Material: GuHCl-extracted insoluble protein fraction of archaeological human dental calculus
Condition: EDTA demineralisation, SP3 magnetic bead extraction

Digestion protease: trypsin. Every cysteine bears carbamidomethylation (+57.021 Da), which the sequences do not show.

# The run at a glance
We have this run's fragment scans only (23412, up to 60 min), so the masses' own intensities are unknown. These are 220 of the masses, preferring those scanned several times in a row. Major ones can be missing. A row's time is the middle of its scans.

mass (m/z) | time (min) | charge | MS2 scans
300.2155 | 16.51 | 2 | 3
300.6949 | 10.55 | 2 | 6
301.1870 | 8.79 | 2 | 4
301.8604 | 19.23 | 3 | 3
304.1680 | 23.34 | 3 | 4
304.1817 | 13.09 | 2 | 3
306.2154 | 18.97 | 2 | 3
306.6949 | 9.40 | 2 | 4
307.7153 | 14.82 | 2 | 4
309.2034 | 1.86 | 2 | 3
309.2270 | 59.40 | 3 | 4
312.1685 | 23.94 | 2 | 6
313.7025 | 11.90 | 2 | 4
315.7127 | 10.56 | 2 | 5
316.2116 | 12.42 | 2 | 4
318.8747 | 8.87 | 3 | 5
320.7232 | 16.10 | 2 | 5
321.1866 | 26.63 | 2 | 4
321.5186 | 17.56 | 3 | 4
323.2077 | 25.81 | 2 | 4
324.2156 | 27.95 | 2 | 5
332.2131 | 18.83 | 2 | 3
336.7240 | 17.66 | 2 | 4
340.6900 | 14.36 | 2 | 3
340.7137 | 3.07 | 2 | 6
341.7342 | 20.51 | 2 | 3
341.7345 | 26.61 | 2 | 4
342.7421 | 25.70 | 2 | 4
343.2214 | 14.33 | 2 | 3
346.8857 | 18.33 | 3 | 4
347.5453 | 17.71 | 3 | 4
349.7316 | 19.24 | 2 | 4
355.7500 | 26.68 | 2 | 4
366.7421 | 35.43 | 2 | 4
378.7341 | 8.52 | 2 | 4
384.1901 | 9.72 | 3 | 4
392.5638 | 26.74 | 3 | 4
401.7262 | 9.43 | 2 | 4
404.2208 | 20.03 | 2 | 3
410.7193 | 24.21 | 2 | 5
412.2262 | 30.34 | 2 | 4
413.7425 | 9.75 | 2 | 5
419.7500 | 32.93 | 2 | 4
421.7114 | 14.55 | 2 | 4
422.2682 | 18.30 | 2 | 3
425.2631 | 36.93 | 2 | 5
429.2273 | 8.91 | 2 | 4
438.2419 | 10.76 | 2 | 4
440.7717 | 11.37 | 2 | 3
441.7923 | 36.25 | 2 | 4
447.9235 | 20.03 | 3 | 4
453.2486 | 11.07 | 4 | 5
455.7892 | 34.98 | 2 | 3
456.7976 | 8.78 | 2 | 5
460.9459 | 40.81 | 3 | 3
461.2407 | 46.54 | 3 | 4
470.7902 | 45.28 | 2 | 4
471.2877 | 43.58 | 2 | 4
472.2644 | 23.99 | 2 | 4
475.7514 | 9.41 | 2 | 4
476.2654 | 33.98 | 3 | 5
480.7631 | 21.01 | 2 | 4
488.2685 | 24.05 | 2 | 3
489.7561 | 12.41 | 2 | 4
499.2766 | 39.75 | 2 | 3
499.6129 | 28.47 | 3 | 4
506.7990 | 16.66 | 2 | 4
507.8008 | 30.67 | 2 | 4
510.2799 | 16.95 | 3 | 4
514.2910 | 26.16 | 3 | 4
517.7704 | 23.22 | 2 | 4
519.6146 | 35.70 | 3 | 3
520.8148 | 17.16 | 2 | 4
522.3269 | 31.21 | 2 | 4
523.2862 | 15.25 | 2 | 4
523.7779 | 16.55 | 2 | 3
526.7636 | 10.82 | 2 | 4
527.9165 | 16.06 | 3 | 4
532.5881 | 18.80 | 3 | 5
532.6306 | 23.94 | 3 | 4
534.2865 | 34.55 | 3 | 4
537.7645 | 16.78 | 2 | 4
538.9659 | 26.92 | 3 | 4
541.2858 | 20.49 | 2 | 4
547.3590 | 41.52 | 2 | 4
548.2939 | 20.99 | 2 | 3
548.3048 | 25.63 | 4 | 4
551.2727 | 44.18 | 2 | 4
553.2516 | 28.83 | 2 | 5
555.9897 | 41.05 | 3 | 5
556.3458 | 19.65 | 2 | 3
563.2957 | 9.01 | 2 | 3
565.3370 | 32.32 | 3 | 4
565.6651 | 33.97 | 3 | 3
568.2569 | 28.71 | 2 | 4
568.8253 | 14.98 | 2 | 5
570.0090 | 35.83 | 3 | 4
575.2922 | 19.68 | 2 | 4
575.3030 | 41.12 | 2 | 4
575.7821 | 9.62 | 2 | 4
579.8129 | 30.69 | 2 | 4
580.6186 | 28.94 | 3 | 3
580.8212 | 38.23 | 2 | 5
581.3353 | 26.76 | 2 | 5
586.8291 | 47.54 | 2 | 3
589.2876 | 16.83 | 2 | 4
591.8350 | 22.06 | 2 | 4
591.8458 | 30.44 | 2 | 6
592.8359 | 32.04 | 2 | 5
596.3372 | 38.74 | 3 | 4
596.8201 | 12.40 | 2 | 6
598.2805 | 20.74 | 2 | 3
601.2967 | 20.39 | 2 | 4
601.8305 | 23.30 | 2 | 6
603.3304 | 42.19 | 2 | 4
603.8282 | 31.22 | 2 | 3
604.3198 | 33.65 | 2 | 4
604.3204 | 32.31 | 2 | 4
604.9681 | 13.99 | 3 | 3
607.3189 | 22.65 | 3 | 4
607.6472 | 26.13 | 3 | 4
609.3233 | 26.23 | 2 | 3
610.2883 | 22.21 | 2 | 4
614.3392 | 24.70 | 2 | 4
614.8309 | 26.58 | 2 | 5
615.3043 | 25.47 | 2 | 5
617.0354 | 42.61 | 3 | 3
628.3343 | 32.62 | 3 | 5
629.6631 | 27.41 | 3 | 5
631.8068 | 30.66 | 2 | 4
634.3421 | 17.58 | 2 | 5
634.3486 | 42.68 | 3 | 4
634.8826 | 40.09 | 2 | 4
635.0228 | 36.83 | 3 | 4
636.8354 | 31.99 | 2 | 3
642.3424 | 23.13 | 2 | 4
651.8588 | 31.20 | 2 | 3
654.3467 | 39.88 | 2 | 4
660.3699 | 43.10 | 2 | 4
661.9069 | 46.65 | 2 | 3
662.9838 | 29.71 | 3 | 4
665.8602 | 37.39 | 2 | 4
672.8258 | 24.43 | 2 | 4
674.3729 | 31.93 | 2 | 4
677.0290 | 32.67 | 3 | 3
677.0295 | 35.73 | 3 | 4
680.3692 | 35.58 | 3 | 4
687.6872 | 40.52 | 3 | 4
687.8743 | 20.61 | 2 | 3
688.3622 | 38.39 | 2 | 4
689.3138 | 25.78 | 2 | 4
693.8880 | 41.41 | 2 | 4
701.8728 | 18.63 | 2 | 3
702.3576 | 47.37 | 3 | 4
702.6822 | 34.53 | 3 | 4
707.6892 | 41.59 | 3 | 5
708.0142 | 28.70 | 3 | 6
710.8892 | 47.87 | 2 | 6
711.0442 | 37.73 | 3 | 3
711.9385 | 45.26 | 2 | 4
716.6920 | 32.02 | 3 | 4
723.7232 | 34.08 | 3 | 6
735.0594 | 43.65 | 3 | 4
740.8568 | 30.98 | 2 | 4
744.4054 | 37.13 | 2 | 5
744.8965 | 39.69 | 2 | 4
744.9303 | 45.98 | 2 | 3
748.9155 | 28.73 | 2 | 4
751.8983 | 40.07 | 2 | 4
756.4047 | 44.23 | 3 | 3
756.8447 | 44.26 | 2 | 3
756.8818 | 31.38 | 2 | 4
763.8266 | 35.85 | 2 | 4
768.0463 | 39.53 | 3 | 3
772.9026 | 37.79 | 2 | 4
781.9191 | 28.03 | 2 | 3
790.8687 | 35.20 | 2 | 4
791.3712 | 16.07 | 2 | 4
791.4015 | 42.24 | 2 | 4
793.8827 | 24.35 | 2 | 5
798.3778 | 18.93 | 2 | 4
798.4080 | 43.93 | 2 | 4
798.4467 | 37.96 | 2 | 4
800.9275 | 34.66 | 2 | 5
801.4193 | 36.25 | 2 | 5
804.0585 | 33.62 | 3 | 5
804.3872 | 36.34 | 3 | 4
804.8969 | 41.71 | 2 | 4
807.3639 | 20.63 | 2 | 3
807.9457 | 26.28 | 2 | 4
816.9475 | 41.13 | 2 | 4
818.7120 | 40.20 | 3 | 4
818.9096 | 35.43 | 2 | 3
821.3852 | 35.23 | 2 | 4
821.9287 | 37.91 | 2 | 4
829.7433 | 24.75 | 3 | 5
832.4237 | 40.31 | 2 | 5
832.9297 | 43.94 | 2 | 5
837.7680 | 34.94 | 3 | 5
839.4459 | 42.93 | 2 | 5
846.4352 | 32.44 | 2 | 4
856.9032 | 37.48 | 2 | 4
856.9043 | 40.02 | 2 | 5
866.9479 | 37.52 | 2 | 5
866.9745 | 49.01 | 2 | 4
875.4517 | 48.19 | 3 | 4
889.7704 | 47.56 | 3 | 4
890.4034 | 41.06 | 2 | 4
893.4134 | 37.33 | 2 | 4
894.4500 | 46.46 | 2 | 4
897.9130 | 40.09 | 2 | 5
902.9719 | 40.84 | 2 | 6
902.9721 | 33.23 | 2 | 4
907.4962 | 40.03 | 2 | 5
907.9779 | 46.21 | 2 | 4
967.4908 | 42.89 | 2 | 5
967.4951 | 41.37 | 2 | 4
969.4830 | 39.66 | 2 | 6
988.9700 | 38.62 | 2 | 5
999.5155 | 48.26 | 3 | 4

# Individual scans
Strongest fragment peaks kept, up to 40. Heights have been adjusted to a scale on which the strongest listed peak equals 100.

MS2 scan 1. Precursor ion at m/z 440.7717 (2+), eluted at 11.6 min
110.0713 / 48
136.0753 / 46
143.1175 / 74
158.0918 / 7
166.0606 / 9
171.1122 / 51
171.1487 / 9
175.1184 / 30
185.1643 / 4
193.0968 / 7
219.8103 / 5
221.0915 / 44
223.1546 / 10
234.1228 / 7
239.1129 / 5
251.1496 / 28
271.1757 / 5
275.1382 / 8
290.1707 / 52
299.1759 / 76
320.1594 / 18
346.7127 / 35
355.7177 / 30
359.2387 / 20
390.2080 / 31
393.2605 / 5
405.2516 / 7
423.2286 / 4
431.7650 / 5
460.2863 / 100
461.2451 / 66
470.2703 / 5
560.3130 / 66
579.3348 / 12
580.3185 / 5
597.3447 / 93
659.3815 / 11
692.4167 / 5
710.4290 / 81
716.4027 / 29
Leading candidate: AVLHTALR, probability 99%
What each peak is:
H immonium 110.0713
a2 143.1175
y1-NH3 158.0918
b2 171.1122
y1 175.1184
internal-LH-CO 223.1546
internal-HT 239.1129
internal-LH 251.1496
y2-NH3 271.1757
y5-H2O^2 290.1707
y5^2 299.1759
y6-H2O^2 346.7127
y6^2 355.7177
y3 359.2387
y7^2 405.2516
precursor-H2O^2 431.7650
y4 460.2863
y5-H2O 579.3348
y5-NH3 580.3185
y5 597.3447
y6-H2O 692.4167
y6 710.4290

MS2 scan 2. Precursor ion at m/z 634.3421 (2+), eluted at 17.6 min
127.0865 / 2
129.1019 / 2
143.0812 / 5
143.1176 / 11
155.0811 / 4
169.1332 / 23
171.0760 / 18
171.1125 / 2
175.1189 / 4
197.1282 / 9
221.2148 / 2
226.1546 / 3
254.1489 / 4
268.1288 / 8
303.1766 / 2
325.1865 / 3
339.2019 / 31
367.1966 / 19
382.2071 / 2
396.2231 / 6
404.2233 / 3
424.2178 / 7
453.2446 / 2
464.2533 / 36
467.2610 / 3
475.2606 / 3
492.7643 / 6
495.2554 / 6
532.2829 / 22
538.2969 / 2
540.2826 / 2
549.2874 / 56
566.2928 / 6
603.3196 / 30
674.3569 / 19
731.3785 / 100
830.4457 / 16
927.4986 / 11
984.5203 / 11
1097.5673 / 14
Leading candidate: GIP(+15.99)GPVGAAGATGAR, probability 90%
What each peak is:
internal-GP-CO 127.0865
internal-AA 143.0812
a2 143.1176
internal-GP 155.0811
internal-PV-CO 169.1332
internal-P(+15.99)G 171.0760
b2 171.1125
y1 175.1189
internal-PV 197.1282
internal-GPV 254.1489
internal-P(+15.99)GP 268.1288
y3 303.1766
internal-PVGA 325.1865
internal-P(+15.99)GPV 367.1966
internal-PVGAA 396.2231
y4 404.2233
internal-P(+15.99)GPVG 424.2178
internal-PVGAAG 453.2446
y11^2 464.2533
y5 475.2606
y12^2 492.7643
internal-P(+15.99)GPVGA 495.2554
y6 532.2829
y13-H2O^2 540.2826
y13^2 549.2874
y7 603.3196
y8 674.3569
y9 731.3785
y10 830.4457
y11 927.4986
y12 984.5203
y13 1097.5673

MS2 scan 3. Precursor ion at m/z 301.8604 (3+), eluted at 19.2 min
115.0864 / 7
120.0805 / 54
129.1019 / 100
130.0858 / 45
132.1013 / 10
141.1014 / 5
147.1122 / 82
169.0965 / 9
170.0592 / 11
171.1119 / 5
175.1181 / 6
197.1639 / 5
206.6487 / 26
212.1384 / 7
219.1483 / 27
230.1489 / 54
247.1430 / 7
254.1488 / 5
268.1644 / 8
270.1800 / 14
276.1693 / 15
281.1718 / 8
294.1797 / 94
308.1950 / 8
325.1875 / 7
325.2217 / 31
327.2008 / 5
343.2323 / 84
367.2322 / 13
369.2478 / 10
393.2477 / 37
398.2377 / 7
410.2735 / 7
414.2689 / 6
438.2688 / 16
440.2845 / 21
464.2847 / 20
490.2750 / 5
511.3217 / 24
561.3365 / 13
Leading candidate: TKIPAVFK, probability 99%
What each peak is:
F immonium 120.0805
y1-H2O 129.1019
y1-NH3 130.0858
internal-PA-CO 141.1014
y1 147.1122
internal-PA 169.0965
internal-AV 171.1119
b2-H2O 212.1384
internal-VF-CO 219.1483
b2 230.1489
internal-VF 247.1430
internal-PAV 268.1644
y2-H2O 276.1693
y5^2 281.1718
y2 294.1797
b3-H2O 325.2217
b3 343.2323
y3 393.2477
internal-KIPA 410.2735
b4 440.2845
y4 464.2847
b5 511.3217
y5 561.3365

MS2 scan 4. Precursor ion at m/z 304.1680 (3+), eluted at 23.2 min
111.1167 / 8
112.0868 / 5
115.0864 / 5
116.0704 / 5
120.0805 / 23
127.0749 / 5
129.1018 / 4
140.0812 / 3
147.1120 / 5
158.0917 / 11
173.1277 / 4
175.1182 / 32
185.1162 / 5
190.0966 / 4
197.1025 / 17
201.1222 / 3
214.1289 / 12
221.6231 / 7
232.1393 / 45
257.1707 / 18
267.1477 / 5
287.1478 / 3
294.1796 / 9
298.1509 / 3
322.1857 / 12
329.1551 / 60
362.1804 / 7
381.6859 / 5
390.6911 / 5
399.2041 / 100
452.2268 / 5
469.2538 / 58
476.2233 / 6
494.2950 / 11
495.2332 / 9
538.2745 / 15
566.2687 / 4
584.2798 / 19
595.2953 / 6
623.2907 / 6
Leading candidate: IGRN(+0.98)FFR, probability 99%
What each peak is:
R-NH3 immonium 112.0868
F immonium 120.0805
y1-NH3 158.0917
y1 175.1182
internal-GR 214.1289
b4^2 221.6231
y2 322.1857
internal-GRN(+0.98) 329.1551
y5-NH3^2 362.1804
y6-NH3^2 390.6911
y6^2 399.2041
y3-NH3 452.2268
y3 469.2538
internal-GRN(+0.98)F 476.2233
y4-H2O 566.2687
y4 584.2798

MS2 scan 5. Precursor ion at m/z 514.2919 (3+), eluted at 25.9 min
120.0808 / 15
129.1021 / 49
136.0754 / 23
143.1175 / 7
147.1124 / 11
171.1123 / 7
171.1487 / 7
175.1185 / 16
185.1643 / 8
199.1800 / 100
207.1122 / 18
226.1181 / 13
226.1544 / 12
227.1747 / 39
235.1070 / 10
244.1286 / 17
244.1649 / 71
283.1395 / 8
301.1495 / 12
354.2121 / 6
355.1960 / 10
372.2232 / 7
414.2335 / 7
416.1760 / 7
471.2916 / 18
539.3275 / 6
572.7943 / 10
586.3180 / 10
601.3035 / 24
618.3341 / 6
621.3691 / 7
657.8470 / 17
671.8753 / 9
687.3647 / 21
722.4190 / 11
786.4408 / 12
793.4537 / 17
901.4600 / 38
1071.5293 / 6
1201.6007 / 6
Leading candidate: ILIGDKDVTDVQPK, probability 99%
What each peak is:
y1-H2O 129.1021
internal-IG-CO 143.1175
y1 147.1124
internal-IG 171.1123
a2 199.1800
internal-QP 226.1181
y2-H2O 226.1544
b2 227.1747
internal-DK 244.1286
y2 244.1649
internal-GDK 301.1495
y3-H2O 354.2121
y3-NH3 355.1960
y3 372.2232
internal-IGDK 414.2335
internal-GDKD 416.1760
y4 471.2916
y10^2 572.7943
y5 586.3180
y11^2 601.3035
y12^2 657.8470
y6 687.3647
y7 786.4408
y8 901.4600
y11 1201.6007

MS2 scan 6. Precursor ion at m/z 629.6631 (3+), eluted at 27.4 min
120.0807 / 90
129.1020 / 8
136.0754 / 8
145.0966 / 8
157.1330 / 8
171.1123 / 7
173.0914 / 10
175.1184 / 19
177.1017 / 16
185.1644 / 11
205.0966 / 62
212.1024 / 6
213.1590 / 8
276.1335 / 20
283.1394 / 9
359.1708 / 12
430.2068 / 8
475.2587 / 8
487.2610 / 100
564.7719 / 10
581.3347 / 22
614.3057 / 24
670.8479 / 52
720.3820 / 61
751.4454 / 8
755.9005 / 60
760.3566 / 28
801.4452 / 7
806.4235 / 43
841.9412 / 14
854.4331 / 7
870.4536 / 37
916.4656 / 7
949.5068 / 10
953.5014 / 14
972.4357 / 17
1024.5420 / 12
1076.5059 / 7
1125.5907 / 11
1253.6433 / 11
Leading candidate: FGATAVLVRPDGTDGPSAR, probability 99%
What each peak is:
F immonium 120.0807
internal-AT-CO 145.0966
internal-AV 171.1123
internal-AT 173.0914
y1 175.1184
a2 177.1017
internal-VL-CO 185.1644
b2 205.0966
internal-VL 213.1590
b3 276.1335
b4-H2O 359.1708
b5-H2O 430.2068
y5 487.2610
y11^2 564.7719
y12^2 614.3057
y13^2 670.8479
y14^2 720.3820
y15^2 755.9005
y8 760.3566
y16^2 806.4235
y17^2 841.9412
y18^2 870.4536
y10 972.4357

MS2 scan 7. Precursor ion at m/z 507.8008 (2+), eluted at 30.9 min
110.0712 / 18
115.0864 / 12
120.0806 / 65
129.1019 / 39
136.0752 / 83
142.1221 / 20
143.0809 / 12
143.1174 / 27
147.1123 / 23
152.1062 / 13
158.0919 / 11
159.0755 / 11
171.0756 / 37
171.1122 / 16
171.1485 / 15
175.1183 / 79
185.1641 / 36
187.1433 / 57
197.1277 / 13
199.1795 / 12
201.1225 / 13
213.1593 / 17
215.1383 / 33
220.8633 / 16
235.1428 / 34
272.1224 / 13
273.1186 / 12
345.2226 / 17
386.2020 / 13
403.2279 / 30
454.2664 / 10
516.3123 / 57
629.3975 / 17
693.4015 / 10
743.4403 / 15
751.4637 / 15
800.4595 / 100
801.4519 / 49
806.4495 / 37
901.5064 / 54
Leading candidate: LTGNILLDR, probability 99%
What each peak is:
y1-NH3 158.0919
internal-TG 159.0755
y1 175.1183
a2 187.1433
b2-H2O 197.1277
b2 215.1383
y2-NH3 273.1186
b4 386.2020
y3 403.2279
y4 516.3123
y5 629.3975
y6 743.4403
y7 800.4595
y8 901.5064

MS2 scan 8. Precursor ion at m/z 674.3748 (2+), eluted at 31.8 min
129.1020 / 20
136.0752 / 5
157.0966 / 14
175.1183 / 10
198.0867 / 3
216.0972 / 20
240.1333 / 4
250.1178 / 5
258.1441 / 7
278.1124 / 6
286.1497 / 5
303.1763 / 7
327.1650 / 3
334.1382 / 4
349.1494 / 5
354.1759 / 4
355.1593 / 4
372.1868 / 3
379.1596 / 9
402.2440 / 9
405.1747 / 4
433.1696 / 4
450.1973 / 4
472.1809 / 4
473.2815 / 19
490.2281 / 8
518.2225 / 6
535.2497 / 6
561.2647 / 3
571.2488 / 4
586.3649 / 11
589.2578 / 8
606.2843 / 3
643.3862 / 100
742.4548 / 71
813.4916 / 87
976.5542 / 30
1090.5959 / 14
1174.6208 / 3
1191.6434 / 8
Leading candidate: GVTNYAVGLAVQR, probability 99%
What each peak is:
a2 129.1020
Y immonium 136.0752
b2 157.0966
y1 175.1183
internal-TN-H2O 198.0867
internal-TN 216.0972
b3-H2O 240.1333
internal-NY-CO 250.1178
b3 258.1441
internal-NY 278.1124
y2-NH3 286.1497
y2 303.1763
internal-NYA 349.1494
b4-H2O 354.1759
b4-NH3 355.1593
b4 372.1868
internal-TNY 379.1596
y3 402.2440
internal-TNYA 450.1973
y4 473.2815
b5-NH3 518.2225
b5 535.2497
y5 586.3649
b6-NH3 589.2578
b6 606.2843
y6 643.3862
y7 742.4548
y8 813.4916
y9 976.5542
y10 1090.5959
y11-NH3 1174.6208
y11 1191.6434

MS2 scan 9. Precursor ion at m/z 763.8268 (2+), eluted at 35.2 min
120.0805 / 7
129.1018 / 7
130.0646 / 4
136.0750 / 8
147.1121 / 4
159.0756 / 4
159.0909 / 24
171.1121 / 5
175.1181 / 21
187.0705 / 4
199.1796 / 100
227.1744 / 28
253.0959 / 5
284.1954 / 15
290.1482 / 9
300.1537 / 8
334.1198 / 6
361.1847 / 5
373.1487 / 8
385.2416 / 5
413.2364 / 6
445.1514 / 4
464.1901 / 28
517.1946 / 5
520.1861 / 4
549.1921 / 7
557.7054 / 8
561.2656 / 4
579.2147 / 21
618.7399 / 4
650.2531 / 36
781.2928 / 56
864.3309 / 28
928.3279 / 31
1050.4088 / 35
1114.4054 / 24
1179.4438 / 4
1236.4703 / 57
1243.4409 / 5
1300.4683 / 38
Leading candidate: LIGEWM(+15.99)MADCER, probability 99%
What each peak is:
internal-GE-CO 159.0756
W immonium 159.0909
internal-IG 171.1121
y1 175.1181
internal-GE 187.0705
a2 199.1796
b2 227.1744
b3 284.1954
internal-IGE 300.1537
internal-WM(+15.99) 334.1198
internal-GEW 373.1487
a4 385.2416
b4 413.2364
y3 464.1901
internal-GEWM(+15.99) 520.1861
y8-NH3^2 549.1921
y8^2 557.7054
y4 579.2147
y5 650.2531
y6 781.2928
y7-CH4SO 864.3309
y7 928.3279
y8-CH4SO 1050.4088
y8 1114.4054
y9-CH4SO 1179.4438
y10-CH4SO 1236.4703
y9 1243.4409
y10 1300.4683

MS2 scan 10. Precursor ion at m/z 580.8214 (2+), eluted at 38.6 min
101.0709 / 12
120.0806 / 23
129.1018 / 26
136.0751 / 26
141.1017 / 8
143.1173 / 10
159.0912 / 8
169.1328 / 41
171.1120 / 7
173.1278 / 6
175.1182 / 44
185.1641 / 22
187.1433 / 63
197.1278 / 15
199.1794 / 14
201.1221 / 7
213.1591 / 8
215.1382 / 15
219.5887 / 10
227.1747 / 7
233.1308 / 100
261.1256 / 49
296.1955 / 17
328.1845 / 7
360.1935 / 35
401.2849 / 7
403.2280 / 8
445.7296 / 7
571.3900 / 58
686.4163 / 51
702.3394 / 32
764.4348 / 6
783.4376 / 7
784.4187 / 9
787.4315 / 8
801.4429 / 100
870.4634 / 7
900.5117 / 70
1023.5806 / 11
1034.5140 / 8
Leading candidate: M(+15.99)LVDDGILLR, probability 99%
What each peak is:
internal-GI-CO 143.1173
internal-GI 171.1120
y1 175.1182
internal-LV-CO 185.1641
b2-CH4SO 197.1278
internal-IL-CO 199.1794
internal-LV 213.1591
internal-IL 227.1747
a2 233.1308
b2 261.1256
b3-CH4SO 296.1955
internal-LVD 328.1845
b3 360.1935
y3 401.2849
y5 571.3900
y6 686.4163
y7-H2O 783.4376
y7-NH3 784.4187
y7 801.4429
y8 900.5117

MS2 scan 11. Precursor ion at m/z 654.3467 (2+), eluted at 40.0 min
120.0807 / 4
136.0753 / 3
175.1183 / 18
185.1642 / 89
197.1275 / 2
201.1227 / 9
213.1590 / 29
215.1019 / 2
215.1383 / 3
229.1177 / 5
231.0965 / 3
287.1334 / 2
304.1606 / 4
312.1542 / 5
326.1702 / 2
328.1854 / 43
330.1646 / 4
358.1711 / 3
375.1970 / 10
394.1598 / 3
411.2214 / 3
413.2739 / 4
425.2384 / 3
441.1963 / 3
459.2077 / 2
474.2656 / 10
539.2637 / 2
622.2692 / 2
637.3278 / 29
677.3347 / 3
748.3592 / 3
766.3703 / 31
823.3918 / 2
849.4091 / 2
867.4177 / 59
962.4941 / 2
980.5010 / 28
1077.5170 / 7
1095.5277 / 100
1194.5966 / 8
Leading candidate: LVDLTEYVAER, probability 99%
What each peak is:
Y immonium 136.0753
y1 175.1183
a2 185.1642
internal-LT-H2O 197.1275
internal-DL-CO 201.1227
b2 213.1590
internal-VD 215.1019
internal-LT 215.1383
internal-DL 229.1177
internal-TE 231.0965
y2-NH3 287.1334
y2 304.1606
internal-DLT-H2O 312.1542
b3 328.1854
internal-DLT 330.1646
y3-NH3 358.1711
y3 375.1970
internal-TEY 394.1598
internal-DLTE 459.2077
y4 474.2656
y9-H2O^2 539.2637
y5 637.3278
y6-H2O 748.3592
y6 766.3703
y7-H2O 849.4091
y7 867.4177
y8-H2O 962.4941
y8 980.5010
y9-H2O 1077.5170
y9 1095.5277
y10 1194.5966

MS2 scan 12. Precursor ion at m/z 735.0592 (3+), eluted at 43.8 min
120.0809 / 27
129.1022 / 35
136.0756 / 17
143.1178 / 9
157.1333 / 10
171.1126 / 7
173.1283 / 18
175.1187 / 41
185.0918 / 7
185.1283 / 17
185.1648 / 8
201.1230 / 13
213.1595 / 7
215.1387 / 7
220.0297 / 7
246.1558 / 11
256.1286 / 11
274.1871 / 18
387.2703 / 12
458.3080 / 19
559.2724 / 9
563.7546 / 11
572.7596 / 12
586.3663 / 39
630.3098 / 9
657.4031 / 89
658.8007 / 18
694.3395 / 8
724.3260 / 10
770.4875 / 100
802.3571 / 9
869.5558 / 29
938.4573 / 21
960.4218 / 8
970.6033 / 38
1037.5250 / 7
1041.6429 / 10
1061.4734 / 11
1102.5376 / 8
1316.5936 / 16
Leading candidate: KTDDVAGDGTTTATVLAQALVR, probability 99%
What each peak is:
internal-VA-CO 143.1178
internal-LA-CO 157.1333
internal-VA 171.1126
internal-TV-CO 173.1283
y1 175.1187
internal-LA 185.1283
internal-VL-CO 185.1648
internal-TV 201.1230
internal-VL 213.1595
y2 274.1871
y3 387.2703
y4 458.3080
b5 559.2724
b12-H2O^2 572.7596
y5 586.3663
b6 630.3098
y6 657.4031
b14-H2O^2 658.8007
y7 770.4875
b8 802.3571
y8 869.5558
b10 960.4218
y9 970.6033
y10 1041.6429
b11 1061.4734
b14-H2O 1316.5936

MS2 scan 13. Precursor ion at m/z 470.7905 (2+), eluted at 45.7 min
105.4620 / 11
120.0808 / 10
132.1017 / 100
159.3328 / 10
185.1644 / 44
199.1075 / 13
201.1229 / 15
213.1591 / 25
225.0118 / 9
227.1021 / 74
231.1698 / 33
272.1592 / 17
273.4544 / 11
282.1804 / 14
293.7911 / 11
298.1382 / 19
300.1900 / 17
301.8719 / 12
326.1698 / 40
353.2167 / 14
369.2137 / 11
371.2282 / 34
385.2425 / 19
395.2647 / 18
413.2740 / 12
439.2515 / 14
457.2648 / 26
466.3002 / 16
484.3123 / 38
Leading candidate: IVSLAPEVI, probability 98%
What each peak is:
y1 132.1017
a2 185.1644
internal-PE-CO 199.1075
internal-SL 201.1229
b2 213.1591
internal-PE 227.1021
y2 231.1698
internal-SLA 272.1592
b3-H2O 282.1804
internal-APE 298.1382
b3 300.1900
internal-PEV 326.1698
internal-SLAP 369.2137
internal-VSLA 371.2282
b4-H2O 395.2647
b4 413.2740
y4-H2O 439.2515
y4 457.2648
b5-H2O 466.3002
b5 484.3123

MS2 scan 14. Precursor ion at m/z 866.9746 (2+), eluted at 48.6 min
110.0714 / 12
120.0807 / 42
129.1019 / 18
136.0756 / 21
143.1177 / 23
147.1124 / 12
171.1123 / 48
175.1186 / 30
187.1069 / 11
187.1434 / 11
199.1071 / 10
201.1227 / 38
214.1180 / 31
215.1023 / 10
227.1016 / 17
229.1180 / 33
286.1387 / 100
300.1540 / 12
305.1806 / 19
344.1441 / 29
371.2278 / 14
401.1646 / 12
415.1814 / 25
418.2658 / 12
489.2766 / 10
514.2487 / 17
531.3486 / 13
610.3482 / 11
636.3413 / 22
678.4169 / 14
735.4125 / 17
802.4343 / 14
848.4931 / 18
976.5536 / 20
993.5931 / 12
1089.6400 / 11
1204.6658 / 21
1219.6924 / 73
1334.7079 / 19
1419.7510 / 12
Leading candidate: VADLDPETTLFIIASK, probability 99%
What each peak is:
F immonium 120.0807
y1-H2O 129.1019
a2 143.1177
y1 147.1124
b2 171.1123
internal-PE-CO 199.1071
internal-DL-CO 201.1227
internal-PE 227.1016
internal-DL 229.1180
b3 286.1387
internal-ADL 300.1540
y3 305.1806
internal-DLD 344.1441
internal-ADLD 415.1814
y4 418.2658
b5 514.2487
y5 531.3486
y11^2 610.3482
y6 678.4169
y9 993.5931
y11 1219.6924
y12 1334.7079

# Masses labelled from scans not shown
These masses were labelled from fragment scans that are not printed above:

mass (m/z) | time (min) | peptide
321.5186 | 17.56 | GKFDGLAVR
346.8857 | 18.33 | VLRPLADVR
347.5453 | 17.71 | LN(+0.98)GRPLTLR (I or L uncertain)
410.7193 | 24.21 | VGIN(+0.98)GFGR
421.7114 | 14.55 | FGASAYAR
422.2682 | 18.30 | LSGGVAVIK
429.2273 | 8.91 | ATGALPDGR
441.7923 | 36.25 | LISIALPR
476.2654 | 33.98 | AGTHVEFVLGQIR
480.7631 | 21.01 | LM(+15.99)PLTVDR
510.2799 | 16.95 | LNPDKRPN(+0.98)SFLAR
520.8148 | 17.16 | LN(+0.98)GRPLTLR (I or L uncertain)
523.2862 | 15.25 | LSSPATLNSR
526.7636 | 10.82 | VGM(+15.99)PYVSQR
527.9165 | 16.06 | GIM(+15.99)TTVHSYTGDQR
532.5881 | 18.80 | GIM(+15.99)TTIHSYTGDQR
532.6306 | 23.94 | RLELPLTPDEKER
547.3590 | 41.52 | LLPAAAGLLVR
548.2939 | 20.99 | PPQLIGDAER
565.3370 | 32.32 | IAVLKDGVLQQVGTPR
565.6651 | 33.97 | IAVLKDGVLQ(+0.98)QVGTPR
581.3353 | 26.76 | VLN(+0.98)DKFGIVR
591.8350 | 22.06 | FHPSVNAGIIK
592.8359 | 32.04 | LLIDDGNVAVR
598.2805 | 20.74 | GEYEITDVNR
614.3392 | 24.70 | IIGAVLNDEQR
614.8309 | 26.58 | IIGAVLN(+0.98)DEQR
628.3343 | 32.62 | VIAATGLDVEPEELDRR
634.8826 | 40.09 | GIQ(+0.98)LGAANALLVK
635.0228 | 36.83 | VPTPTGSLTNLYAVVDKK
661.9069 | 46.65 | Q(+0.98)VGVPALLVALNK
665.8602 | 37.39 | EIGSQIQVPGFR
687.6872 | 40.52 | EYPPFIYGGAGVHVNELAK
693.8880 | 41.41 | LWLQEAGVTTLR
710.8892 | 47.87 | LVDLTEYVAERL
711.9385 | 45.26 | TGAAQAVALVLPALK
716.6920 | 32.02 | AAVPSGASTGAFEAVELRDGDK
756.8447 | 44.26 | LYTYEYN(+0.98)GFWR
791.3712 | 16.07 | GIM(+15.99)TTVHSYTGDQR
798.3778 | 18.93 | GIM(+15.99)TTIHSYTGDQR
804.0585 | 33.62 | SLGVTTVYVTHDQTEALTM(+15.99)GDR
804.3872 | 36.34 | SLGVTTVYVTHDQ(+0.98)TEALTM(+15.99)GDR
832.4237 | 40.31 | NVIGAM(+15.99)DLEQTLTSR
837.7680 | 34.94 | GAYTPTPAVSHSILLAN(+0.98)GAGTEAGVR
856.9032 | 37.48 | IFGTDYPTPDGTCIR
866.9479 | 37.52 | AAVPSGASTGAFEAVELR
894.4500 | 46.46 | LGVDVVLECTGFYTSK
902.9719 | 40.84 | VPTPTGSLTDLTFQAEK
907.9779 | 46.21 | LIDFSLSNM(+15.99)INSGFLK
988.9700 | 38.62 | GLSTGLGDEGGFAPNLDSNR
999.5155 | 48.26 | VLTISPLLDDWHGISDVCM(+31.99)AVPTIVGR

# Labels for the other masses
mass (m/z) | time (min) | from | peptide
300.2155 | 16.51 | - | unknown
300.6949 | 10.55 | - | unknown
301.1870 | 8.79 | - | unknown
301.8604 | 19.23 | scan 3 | TKIPAVFK
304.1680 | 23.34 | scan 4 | IGRN(+0.98)FFR
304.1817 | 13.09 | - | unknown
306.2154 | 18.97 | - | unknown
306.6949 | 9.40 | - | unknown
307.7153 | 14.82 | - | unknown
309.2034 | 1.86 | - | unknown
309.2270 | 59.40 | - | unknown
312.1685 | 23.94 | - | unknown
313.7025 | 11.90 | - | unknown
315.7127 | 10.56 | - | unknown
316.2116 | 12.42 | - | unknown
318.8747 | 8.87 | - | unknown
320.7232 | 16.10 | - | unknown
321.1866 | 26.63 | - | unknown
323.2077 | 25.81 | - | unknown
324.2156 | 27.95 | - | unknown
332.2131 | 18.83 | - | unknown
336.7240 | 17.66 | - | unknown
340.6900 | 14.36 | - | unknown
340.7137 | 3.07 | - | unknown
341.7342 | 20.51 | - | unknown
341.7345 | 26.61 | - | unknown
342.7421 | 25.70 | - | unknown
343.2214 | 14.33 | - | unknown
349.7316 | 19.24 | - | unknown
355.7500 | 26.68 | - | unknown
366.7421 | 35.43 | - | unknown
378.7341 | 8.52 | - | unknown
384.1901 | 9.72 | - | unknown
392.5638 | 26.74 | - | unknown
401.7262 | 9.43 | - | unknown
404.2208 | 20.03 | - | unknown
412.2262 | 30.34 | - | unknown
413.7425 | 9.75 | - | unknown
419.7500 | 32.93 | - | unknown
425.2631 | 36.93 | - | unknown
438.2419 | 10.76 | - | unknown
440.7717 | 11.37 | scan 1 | AVLHTALR
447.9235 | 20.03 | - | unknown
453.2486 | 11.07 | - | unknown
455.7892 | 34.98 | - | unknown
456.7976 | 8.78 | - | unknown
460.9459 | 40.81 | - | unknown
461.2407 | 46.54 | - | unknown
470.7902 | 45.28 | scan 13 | IVSLAPEVI
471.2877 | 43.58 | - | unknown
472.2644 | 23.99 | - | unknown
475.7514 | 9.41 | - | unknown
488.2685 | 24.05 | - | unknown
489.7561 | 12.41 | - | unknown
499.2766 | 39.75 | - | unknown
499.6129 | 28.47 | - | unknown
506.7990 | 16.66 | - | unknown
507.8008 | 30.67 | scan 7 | LTGNILLDR
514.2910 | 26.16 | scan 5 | ILIGDKDVTDVQPK
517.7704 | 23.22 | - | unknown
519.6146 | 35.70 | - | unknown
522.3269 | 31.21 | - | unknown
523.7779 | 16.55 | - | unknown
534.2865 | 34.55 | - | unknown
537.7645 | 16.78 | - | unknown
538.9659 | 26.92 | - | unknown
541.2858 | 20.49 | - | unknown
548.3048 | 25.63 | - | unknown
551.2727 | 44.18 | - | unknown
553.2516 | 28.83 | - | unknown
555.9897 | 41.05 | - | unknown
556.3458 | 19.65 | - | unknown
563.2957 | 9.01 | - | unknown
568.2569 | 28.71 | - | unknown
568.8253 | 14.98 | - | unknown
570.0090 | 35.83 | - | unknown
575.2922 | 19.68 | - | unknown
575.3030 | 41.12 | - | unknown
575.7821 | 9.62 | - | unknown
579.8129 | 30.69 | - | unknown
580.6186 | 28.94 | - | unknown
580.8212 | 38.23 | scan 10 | M(+15.99)LVDDGILLR
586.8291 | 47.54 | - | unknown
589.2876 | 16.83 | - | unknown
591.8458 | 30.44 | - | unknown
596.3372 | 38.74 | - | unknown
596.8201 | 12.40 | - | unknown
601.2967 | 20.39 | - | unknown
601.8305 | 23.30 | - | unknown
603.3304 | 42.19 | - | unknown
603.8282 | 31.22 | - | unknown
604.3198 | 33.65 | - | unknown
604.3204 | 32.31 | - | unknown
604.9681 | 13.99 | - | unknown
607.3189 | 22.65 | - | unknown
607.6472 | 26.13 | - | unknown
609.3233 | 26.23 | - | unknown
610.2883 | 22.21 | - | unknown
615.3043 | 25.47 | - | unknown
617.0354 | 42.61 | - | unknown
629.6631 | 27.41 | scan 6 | FGATAVLVRPDGTDGPSAR
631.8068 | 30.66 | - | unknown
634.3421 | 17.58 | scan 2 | GIP(+15.99)GPVGAAGATGAR
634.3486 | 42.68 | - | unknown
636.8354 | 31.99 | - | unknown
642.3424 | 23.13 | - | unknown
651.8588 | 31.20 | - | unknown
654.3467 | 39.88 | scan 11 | LVDLTEYVAER
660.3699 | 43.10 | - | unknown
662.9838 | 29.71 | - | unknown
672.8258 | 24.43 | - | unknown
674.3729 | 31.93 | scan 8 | GVTNYAVGLAVQR
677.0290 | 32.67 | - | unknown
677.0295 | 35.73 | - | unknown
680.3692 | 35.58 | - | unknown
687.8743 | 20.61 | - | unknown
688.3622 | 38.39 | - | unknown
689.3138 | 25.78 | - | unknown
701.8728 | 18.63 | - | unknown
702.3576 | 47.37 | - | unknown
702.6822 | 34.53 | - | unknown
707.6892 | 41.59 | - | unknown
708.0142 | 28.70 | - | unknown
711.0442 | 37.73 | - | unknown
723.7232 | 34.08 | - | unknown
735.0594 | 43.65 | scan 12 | KTDDVAGDGTTTATVLAQALVR
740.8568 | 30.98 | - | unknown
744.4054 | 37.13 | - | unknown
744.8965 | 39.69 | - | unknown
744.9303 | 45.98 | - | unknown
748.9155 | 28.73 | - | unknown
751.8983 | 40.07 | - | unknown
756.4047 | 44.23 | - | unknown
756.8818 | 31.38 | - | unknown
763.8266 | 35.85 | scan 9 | LIGEWM(+15.99)MADCER
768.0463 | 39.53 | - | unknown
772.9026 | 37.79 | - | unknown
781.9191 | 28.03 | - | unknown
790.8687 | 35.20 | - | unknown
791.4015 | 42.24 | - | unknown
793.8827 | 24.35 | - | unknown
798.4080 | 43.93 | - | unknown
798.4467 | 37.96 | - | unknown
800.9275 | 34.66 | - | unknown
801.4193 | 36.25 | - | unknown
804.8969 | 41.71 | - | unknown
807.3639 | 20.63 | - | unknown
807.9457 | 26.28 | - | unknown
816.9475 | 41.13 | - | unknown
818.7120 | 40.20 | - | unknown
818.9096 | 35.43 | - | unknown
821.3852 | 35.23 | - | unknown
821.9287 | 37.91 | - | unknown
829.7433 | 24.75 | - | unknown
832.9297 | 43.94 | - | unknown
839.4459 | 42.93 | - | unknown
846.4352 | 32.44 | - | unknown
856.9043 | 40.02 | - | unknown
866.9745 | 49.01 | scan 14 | VADLDPETTLFIIASK
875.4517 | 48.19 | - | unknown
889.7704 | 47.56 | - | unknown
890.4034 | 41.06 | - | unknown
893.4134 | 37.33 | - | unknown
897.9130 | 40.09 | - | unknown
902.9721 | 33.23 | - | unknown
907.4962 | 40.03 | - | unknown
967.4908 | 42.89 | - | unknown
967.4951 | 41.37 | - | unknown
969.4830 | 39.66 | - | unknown